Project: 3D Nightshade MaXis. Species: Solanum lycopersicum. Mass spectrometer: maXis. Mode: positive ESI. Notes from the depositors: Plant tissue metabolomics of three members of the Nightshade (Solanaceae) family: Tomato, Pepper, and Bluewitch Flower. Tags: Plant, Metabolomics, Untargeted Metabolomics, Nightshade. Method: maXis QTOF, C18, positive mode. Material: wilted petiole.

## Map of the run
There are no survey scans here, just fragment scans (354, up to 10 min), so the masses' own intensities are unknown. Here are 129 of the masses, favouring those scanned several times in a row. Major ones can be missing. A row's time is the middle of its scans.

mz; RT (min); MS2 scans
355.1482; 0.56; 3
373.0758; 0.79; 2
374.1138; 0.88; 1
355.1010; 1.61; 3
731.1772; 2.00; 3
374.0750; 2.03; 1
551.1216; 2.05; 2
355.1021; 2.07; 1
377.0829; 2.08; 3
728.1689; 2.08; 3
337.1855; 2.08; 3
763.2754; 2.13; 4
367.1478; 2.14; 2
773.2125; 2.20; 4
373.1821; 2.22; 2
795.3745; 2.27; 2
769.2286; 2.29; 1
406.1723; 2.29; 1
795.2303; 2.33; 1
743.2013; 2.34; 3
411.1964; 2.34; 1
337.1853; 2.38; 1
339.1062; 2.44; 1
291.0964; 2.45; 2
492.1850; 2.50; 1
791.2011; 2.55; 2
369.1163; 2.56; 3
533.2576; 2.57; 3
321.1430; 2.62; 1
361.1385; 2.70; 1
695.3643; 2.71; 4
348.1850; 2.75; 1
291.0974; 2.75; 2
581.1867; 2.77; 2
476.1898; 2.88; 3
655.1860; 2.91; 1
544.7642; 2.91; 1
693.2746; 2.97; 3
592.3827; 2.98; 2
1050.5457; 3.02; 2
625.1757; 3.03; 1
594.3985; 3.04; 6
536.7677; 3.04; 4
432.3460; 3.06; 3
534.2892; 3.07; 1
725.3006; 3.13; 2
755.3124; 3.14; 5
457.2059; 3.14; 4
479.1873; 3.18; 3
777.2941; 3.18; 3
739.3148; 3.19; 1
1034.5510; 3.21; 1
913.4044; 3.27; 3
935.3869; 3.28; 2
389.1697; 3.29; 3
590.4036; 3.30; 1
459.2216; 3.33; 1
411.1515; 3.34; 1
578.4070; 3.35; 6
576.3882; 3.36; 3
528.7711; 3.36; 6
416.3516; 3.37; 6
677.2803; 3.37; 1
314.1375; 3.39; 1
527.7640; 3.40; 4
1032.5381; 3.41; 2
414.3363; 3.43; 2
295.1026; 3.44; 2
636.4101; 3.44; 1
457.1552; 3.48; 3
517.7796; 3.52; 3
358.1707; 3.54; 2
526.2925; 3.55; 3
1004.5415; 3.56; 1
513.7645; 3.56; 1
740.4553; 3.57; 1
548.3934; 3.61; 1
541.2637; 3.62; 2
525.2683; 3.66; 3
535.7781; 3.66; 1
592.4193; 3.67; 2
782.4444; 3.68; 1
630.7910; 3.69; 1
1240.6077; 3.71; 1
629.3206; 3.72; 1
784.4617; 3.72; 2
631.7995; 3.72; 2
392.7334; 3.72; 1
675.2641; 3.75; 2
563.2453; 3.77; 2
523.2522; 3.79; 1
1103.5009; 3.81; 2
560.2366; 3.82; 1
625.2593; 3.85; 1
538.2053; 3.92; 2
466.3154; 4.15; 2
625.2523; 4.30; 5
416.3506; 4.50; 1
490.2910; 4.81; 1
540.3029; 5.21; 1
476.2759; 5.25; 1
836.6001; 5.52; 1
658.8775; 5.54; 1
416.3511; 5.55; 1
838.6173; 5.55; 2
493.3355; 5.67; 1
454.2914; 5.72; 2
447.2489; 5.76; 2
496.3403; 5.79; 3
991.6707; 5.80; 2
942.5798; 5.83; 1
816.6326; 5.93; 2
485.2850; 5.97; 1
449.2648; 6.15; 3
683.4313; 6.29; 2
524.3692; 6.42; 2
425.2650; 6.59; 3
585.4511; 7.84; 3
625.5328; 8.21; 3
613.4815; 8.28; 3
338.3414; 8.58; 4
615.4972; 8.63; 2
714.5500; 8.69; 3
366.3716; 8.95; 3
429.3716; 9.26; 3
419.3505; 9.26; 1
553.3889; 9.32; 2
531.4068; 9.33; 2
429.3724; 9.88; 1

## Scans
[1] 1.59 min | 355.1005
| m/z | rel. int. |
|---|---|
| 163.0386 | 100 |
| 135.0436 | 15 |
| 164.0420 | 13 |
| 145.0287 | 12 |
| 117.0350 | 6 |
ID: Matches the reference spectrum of Chlorogenic Acid. Formula C16H18O9, ion [M+H]+, structure O=C(C=Cc1ccc(O)c(O)c1)OC1CC(O)(C(=O)O)CC(O)C1O. Alternative with the same formula: Cryptochlorogenic acid (O=C(C=Cc1ccc(O)c(O)c1)OC1C(O)CC(O)(C(=O)O)CC1O). Class: Organooxygen compounds.
Peak assignments:
  163.0386 = C9H7O3+
  145.0287 = C9H5O2+
  135.0436 = C8H7O2+

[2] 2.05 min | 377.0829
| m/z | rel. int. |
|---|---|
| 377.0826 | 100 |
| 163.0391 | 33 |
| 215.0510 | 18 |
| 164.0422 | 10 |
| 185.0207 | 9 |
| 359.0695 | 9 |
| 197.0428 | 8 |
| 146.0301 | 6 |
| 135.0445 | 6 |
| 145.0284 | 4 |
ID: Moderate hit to Chlorogenic Acid, O=C(C=Cc1ccc(O)c(O)c1)OC1CC(O)(C(=O)O)CC(O)C1O; C16H18O9 as [M+Na]+. The formula is firmer than the structure. Ambiguous: Cryptochlorogenic acid (O=C(C=Cc1ccc(O)c(O)c1)OC1C(O)CC(O)(C(=O)O)CC1O) fits too. (Organic oxygen compounds > Organooxygen compounds).
Peak assignments:
  377.0826 = precursor
  197.0428 = C7H10NaO5+
  185.0207 = C9H6NaO3+
  163.0391 = C9H7O3+

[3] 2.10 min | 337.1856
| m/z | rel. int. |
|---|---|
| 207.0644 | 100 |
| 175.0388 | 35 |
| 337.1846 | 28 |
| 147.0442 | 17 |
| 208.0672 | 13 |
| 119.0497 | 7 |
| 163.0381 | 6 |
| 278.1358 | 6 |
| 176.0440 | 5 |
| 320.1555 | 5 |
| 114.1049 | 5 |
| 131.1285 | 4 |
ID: [M+H]+ of C16H24N4O4; best candidate, uncertain: Sinapoylagmatine, COc1cc(C=CC(=O)NCCCCN=C(N)N)cc(OC)c1O. Class: Cinnamic acids and derivatives.
Possible structures for C16H24N4O4 [M+H]+ (probability):
  Sinapoylagmatine, COc1cc(C=CC(=O)NCCCCN=C(N)N)cc(OC)c1O, p=66%
  something else, p=34%
Peak assignments:
  337.1846 = precursor
  207.0644 = C9H9N3O3+•
  175.0388 = C10H7O3+
  147.0442 = C9H7O2+
  119.0497 = C8H7O+

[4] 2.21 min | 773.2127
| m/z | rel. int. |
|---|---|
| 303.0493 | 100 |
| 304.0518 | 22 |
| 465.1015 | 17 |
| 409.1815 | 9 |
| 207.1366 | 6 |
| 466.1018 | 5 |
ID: Tentatively CC1OC(OCC2OC(Oc3cc(O)c4c(=O)c(OC5OC(CO)C(O)C(O)C5O)c(-c5ccc(O)c(O)c5)oc4c3)C(O)C(O)C2O)C(O)C(O)C1O or a related isomer (C33H40O21, [M+H]+). Class: Flavonoids.
Peak assignments:
  409.1815 = C28H25O3+
  303.0493 = C15H11O7+

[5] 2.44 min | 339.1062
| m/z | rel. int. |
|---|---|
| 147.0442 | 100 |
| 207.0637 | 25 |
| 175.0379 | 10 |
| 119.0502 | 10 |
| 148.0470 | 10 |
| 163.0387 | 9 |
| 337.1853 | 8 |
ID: Tentatively 4-P-Coumaroylquinic acid, O=C(C=Cc1ccc(O)cc1)OC1C(O)CC(O)(C(=O)O)CC1O or a related isomer (C16H18O8, [M+H]+).
Peak assignments:
  163.0387 = C9H7O3+
  147.0442 = C9H7O2+
  119.0502 = C8H7O+

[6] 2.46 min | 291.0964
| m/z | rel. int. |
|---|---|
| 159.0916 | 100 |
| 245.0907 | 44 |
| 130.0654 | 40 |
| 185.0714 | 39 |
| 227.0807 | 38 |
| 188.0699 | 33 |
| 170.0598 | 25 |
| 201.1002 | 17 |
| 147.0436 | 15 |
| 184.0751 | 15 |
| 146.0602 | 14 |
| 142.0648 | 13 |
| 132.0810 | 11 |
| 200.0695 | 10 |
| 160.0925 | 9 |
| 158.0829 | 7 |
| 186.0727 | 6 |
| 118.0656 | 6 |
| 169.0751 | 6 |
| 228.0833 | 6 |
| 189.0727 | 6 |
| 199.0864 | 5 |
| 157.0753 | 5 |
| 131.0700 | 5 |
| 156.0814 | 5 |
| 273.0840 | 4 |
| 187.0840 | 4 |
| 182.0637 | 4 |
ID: [M+H]+ of C14H14N2O5; best candidate, uncertain: Malonyltryptophan, O=C(O)CC(=O)NC(Cc1c[nH]c2ccccc12)C(=O)O. Class: Carboxylic acids and derivatives.
Possible structures for C14H14N2O5 [M+H]+ (probability):
  Malonyltryptophan, O=C(O)CC(=O)NC(Cc1c[nH]c2ccccc12)C(=O)O, p=67%
  something else, p=33%
Peak assignments:
  227.0807 = C10H13NO5+•
  200.0695 = C9H12O5+•
  199.0864 = C12H11N2O+ (loss of C2H4O4)
  185.0714 = C11H9N2O+
  170.0598 = C11H8NO+
  159.0916 = C10H11N2+
  156.0814 = C11H10N+
  147.0436 = C9H7O2+
  146.0602 = C9H8NO+
  142.0648 = C10H8N+
  132.0810 = C9H10N+
  130.0654 = C9H8N+
  118.0656 = C8H8N+

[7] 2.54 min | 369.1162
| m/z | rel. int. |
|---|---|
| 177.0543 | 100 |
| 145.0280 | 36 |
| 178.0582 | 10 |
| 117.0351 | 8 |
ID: [M+H]+ of C17H20O9; best candidate, uncertain: 3-O-Feruloylquinic acid, COc1cc(C=CC(=O)OC2CC(O)(C(=O)O)CC(O)C2O)ccc1O. Class: Organooxygen compounds.
Possible structures for C17H20O9 [M+H]+ (probability):
  3-O-Feruloylquinic acid, COc1cc(C=CC(=O)OC2CC(O)(C(=O)O)CC(O)C2O)ccc1O, p=68%
  COc1ccc(C=CC(=O)OC2CC(O)(C(=O)O)CC(O)C2O)cc1O, p=8%
  4-Feruloylquinic acid, COc1cc(C=CC(=O)OC2C(O)CC(O)(C(=O)O)CC2O)ccc1O, p=4%
  something else, p=20%
Peak assignments:
  177.0543 = C10H9O3+
  145.0280 = C9H5O2+

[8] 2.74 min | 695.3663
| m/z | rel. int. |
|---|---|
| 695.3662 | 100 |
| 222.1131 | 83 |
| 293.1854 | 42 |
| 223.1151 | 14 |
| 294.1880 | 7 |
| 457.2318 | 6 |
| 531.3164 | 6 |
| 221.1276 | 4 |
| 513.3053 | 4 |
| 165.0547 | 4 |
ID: Ion C37H51N4O9+, likely [M+H]+ of C37H50N4O9; structure open. Class: Phenols.
Possible structures for C37H50N4O9 [M+H]+ (probability):
  NCCCN(CCCCN(CCCNC(=O)CCc1ccc(O)c(O)c1)C(=O)CCc1ccc(O)c(O)c1)C(=O)CCc1ccc(O)c(O)c1, p=19%
  O=C(CCc1ccc(O)c(O)c1)NCCCNCCCCN(CCCNC(=O)CCc1ccc(O)c(O)c1)C(=O)CCc1ccc(O)c(O)c1 (in silico), p=19%
  something else, p=62%
Peak assignments:
  695.3662 = precursor
  457.2318 = C20H33N4O8+
  293.1854 = C16H25N2O3+
  222.1131 = C12H16NO3+
  165.0547 = C9H9O3+

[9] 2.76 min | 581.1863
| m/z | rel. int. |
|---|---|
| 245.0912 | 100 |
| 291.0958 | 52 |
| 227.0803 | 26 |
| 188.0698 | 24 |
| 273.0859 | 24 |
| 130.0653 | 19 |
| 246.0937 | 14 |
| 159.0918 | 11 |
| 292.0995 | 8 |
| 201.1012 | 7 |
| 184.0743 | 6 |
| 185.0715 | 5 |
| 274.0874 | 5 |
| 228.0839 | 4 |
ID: [2M+H]+ of C14H14N2O5; best candidate, uncertain: Malonyltryptophan, O=C(O)CC(=O)NC(Cc1c[nH]c2ccccc12)C(=O)O. Class: Carboxylic acids and derivatives. This ion alone may not settle the call.
Peak assignments:
  273.0859 = C11H15NO7+•
  245.0912 = C10H15NO6+•
  227.0803 = C10H13NO5+•
  188.0698 = C9H8N4O+•
  185.0715 = C11H9N2O+
  159.0918 = C10H11N2+
  130.0653 = C9H8N+

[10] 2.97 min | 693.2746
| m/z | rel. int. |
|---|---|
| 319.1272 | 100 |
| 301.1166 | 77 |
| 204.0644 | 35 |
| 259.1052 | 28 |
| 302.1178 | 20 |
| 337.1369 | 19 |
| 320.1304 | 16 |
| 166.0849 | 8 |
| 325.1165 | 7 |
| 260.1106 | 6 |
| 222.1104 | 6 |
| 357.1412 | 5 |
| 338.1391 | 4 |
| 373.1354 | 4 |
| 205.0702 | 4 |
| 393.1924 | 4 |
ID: Ion C35H41N4O11+, likely [M+H]+ of C35H40N4O11; structure open. Class: Tetrapyrroles and derivatives.
Possible structures for C35H40N4O11 [M+H]+ (probability):
  COC(=O)C1C(=O)c2c([nH]c(Cc3[nH]c(C=O)c(C)c3CCO)c2C)C1c1[nH]c(C=C2NC(=O)C(C(O)CO)=C2CO)c(C)c1CCC(=O)O (in silico), p=11%
  something else, p=89%
Peak assignments:
  337.1369 = C11H21N4O8+
  325.1165 = C13H17N4O6+
  259.1052 = C9H15N4O5+

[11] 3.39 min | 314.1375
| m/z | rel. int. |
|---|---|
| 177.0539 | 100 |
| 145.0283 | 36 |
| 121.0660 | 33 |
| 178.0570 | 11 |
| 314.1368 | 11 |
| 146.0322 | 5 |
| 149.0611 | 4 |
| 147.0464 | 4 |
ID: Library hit: feruloyltyramine; C18H19NO4; [M+H]+; COc1cc(C=CC(O)=NCCc2ccc(O)cc2)ccc1O. Belongs to Benzenoids > Phenols.
Peak assignments:
  314.1368 = precursor
  145.0283 = C9H5O2+
  121.0660 = C8H9O+ (*CCc1ccc(O)cc1)

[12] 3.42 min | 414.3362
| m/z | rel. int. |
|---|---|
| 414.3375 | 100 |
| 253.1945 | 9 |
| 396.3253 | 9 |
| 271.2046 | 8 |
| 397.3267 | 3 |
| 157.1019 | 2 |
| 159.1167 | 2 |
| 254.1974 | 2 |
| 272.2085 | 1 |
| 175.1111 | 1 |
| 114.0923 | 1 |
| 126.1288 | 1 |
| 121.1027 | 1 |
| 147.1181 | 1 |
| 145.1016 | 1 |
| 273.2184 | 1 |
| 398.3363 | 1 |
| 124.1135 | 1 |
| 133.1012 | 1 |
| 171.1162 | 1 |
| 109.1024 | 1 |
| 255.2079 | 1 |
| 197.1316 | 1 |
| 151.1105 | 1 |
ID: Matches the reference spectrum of Solasodine. Formula C27H43NO2, ion [M+H]+, structure CC1CCC2(NC1)OC1CC3C4CC=C5CC(O)CCC5(C)C4CCC3(C)C1C2C. Belongs to Lipids and lipid-like molecules / Steroids and steroid derivatives.
Peak assignments:
  414.3375 = precursor
  396.3253 = C27H42NO+ (loss of H2O)
  253.1945 = C19H25+
  159.1167 = C12H15+
  157.1019 = C12H13+
  147.1181 = C11H15+
  126.1288 = C8H16N+

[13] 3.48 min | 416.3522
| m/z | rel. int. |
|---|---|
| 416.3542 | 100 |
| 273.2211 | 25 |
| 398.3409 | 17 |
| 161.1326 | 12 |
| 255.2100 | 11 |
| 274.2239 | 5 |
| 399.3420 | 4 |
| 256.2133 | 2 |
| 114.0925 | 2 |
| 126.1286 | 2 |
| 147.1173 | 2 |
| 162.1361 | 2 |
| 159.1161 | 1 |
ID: Tomatidine, C27H45NO2, [M+H]+, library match (level 2). SMILES C1CC2(NCC1C)OC1CC3C4CCC5CC(O)CCC5(C)C4CCC3(C)C1C2C. (Lipids and lipid-like molecules > Steroids and steroid derivatives).
Peak assignments:
  416.3542 = precursor
  398.3409 = C27H44NO+ (loss of H2O)
  273.2211 = C19H29O+
  161.1326 = C12H17+
  147.1173 = C11H15+
  126.1286 = C8H16N+
  114.0925 = C6H12NO+

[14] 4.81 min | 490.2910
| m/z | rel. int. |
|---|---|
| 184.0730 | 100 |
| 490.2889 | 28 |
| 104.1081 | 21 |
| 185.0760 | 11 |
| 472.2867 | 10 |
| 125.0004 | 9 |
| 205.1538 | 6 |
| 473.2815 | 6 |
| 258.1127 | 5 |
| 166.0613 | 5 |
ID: lysophosphatidylcholine; LPC 16:3; C24H44NO7P; [M+H]+.
Peak assignments:
  490.2889 = precursor
  472.2867 = C24H43NO6P+ (loss of H2O)
  258.1127 = C15H16NO3+
  184.0730 = C5H15NO4P+
  125.0004 = C2H6O4P+
  104.1081 = C5H14NO+

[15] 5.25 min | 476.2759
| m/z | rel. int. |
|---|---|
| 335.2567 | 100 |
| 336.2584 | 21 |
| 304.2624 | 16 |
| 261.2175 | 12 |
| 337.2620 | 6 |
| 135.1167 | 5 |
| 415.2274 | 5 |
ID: Fragments are those of a lysophosphatidylethanolamine. Mass fits LPE 18:3, C23H42NO7P, as [M+H]+.
Peak assignments:
  415.2274 = C21H36O6P+ (loss of C2H7NO)
  135.1167 = C10H15+

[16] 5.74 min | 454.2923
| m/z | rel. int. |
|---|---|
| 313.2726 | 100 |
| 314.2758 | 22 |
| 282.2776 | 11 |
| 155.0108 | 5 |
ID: Level 3: LPE 16:0 | C21H44NO7P | [M+H]+.
Peak assignments:
  155.0108 = C3H8O5P+

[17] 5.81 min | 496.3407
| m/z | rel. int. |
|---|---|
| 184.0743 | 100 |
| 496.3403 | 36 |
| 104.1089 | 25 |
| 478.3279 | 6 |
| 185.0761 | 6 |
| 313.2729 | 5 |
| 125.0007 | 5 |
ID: Lipid LPC 16:0 (C24H50NO7P, [M+H]+), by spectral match. Compound class: lysophosphatidylcholine.
Peak assignments:
  496.3403 = precursor
  184.0743 = C5H15NO4P+
  125.0007 = C2H6O4P+

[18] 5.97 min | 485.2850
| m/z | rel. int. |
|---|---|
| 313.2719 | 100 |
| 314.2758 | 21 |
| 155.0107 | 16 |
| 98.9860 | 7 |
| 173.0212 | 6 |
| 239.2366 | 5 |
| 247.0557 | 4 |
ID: LPG 16:0, C22H45O9P, [M+H]+ (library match). Belongs to lysophosphatidylglycerol.
Peak assignments:
  239.2366 = C16H31O+
  173.0212 = C3H10O6P+
  155.0107 = C3H8O5P+

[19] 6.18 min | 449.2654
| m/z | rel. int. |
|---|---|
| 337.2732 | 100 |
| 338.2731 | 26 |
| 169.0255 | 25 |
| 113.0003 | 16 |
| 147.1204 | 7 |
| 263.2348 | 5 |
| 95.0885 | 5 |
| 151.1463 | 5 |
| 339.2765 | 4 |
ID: Tentatively CCCCCC=CCC=CCCCCCCCC(=O)OCC(O)COP(=O)(O)OC or a related isomer (C22H41O7P, [M+H]+). Class: Glycerophospholipids.
Peak assignments:
  337.2732 = C21H37O3+
  113.0003 = CH6O4P+

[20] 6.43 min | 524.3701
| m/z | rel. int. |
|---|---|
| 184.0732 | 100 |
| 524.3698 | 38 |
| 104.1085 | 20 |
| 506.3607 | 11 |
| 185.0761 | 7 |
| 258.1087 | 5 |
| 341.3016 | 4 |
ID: Fragments are those of a lysophosphatidylcholine. Mass fits LPC 18:0, C26H54NO7P, as [M+H]+. The spectrum gives chain length, not branching or attachment site.
Peak assignments:
  524.3698 = precursor
  506.3607 = C26H53NO6P+ (loss of H2O)
  184.0732 = C5H15NO4P+

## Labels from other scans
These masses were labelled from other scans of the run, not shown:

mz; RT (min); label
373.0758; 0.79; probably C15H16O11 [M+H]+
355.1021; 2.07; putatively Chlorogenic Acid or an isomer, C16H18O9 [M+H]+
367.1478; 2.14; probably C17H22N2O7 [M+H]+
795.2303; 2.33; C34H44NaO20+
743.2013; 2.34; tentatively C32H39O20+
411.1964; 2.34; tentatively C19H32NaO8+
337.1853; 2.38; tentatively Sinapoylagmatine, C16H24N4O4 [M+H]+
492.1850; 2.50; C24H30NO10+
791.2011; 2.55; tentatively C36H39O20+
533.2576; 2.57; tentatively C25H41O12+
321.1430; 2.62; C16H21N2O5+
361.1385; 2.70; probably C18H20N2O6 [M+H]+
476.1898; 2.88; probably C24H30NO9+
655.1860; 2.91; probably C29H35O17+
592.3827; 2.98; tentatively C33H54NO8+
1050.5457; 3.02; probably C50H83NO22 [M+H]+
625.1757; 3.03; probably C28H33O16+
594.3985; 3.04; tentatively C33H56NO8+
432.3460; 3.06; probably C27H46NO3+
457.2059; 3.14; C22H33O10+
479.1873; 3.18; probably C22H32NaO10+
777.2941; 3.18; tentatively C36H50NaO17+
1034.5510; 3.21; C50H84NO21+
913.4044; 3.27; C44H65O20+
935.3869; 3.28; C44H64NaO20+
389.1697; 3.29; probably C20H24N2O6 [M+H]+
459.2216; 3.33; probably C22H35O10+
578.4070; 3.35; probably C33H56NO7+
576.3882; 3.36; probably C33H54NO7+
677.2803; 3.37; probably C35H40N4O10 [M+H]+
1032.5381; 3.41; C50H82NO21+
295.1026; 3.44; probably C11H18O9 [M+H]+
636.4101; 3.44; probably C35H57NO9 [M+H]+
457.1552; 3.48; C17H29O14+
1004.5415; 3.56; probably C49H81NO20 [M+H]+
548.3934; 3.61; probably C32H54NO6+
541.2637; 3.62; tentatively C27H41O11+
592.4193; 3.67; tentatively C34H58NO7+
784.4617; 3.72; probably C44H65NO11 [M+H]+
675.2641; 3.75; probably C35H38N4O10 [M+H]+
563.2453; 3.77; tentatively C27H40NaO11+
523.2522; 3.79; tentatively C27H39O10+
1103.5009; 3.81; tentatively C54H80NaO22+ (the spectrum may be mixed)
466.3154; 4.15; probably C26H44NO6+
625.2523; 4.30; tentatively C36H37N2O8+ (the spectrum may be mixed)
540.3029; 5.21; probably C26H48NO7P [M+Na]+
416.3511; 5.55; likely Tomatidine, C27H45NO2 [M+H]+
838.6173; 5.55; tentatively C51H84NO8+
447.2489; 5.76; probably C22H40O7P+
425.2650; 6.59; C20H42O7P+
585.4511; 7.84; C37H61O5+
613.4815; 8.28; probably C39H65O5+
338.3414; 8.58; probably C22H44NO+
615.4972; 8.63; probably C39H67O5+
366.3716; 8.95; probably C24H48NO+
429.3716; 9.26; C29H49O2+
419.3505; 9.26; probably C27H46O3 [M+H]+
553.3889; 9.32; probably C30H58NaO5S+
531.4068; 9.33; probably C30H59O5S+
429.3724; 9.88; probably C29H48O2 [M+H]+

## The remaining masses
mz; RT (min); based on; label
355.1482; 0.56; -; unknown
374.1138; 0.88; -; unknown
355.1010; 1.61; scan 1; putatively Chlorogenic Acid or an isomer, C16H18O9 [M+H]+
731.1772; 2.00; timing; probably [2M+Na]+ of the molecule that gives 355.1021 (putatively Chlorogenic Acid or an isomer)
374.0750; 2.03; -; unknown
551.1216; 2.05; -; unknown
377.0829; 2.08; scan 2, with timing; probably [M+Na]+ of the molecule that gives 355.1021 (putatively Chlorogenic Acid or an isomer)
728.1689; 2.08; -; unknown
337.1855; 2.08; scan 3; tentatively Sinapoylagmatine, C16H24N4O4 [M+H]+
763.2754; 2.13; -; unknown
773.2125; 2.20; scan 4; tentatively CC1OC(OCC2OC(Oc3cc(O)c4c(=O)c(OC5OC(CO)C(O)C(O)C5O)c(-c5ccc(O)c(O)c5)oc4c3)C(O)C(O)C2O)C(O)C(O)C1O or an isomer, C33H40O21 [M+H]+
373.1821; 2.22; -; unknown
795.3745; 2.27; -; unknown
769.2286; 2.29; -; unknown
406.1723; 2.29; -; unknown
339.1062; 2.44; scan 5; tentatively 4-P-Coumaroylquinic acid or an isomer, C16H18O8 [M+H]+
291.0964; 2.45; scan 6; tentatively Malonyltryptophan, C14H14N2O5 [M+H]+
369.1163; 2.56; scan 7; tentatively 3-O-Feruloylquinic acid, C17H20O9 [M+H]+
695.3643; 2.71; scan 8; probably C37H50N4O9 [M+H]+
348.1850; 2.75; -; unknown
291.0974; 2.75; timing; probably [M+H]+ of the molecule that gives 581.1867 (tentatively Malonyltryptophan)
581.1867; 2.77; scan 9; tentatively Malonyltryptophan, C14H14N2O5 [2M+H]+
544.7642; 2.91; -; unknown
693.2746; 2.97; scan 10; probably C35H40N4O11 [M+H]+
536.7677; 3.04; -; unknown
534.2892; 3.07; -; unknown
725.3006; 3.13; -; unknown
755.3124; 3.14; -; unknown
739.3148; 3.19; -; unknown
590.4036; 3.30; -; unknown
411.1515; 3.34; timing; probably [M+Na]+ of the molecule that gives 389.1697 (C20H24N2O6)
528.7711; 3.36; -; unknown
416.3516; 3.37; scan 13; putatively Tomatidine, C27H45NO2 [M+H]+
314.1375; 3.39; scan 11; putatively feruloyltyramine, C18H19NO4 [M+H]+
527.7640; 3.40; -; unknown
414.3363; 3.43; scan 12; putatively Solasodine, C27H43NO2 [M+H]+
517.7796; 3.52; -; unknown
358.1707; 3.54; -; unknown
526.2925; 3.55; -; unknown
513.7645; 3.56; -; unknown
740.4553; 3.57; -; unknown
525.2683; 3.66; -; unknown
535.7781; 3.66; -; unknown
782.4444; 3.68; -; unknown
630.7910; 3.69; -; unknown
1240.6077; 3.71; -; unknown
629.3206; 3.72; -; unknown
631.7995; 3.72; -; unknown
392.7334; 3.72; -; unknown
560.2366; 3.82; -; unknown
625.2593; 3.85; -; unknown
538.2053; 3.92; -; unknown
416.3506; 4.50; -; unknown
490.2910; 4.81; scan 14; LPC 16:3, C24H44NO7P [M+H]+
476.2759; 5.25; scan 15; LPE 18:3, C23H42NO7P [M+H]+
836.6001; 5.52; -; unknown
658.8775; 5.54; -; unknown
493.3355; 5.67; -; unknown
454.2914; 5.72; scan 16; LPE 16:0, C21H44NO7P [M+H]+
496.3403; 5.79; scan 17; putatively LPC 16:0, C24H50NO7P [M+H]+
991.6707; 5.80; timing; probably [2M+H]+ of the molecule that gives 496.3403 (putatively LPC 16:0)
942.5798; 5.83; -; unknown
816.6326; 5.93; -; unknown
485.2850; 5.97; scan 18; putatively LPG 16:0, C22H45O9P [M+H]+
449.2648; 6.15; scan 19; tentatively CCCCCC=CCC=CCCCCCCCC(=O)OCC(O)COP(=O)(O)OC or an isomer, C22H41O7P [M+H]+
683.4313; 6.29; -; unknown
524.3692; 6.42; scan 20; LPC 18:0, C26H54NO7P [M+H]+
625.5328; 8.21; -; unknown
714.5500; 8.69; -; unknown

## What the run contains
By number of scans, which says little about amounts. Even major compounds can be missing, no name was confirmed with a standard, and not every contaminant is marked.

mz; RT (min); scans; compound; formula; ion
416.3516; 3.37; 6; putatively Tomatidine; C27H45NO2; [M+H]+
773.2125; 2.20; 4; tentatively CC1OC(OCC2OC(Oc3cc(O)c4c(=O)c(OC5OC(CO)C(O)C(O)C5O)c(-c5ccc(O)c(O)c5)oc4c3)C(O)C(O)C2O)C(O)C(O)C1O or an isomer; C33H40O21; [M+H]+
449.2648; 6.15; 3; tentatively CCCCCC=CCC=CCCCCCCCC(=O)OCC(O)COP(=O)(O)OC or an isomer; C22H41O7P; [M+H]+
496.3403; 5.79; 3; putatively LPC 16:0; C24H50NO7P; [M+H]+
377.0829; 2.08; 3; putatively Chlorogenic Acid or an isomer; C16H18O9; probably [M+Na]+
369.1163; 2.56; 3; tentatively 3-O-Feruloylquinic acid; C17H20O9; [M+H]+
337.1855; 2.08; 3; tentatively Sinapoylagmatine; C16H24N4O4; [M+H]+
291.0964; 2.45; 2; tentatively Malonyltryptophan; C14H14N2O5; [M+H]+
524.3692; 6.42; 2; LPC 18:0; C26H54NO7P; [M+H]+
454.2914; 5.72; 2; LPE 16:0; C21H44NO7P; [M+H]+
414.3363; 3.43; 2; putatively Solasodine; C27H43NO2; [M+H]+
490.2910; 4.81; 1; LPC 16:3; C24H44NO7P; [M+H]+
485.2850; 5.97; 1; putatively LPG 16:0; C22H45O9P; [M+H]+
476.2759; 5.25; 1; LPE 18:3; C23H42NO7P; [M+H]+
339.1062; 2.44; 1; tentatively 4-P-Coumaroylquinic acid or an isomer; C16H18O8; [M+H]+
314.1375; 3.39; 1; putatively feruloyltyramine; C18H19NO4; [M+H]+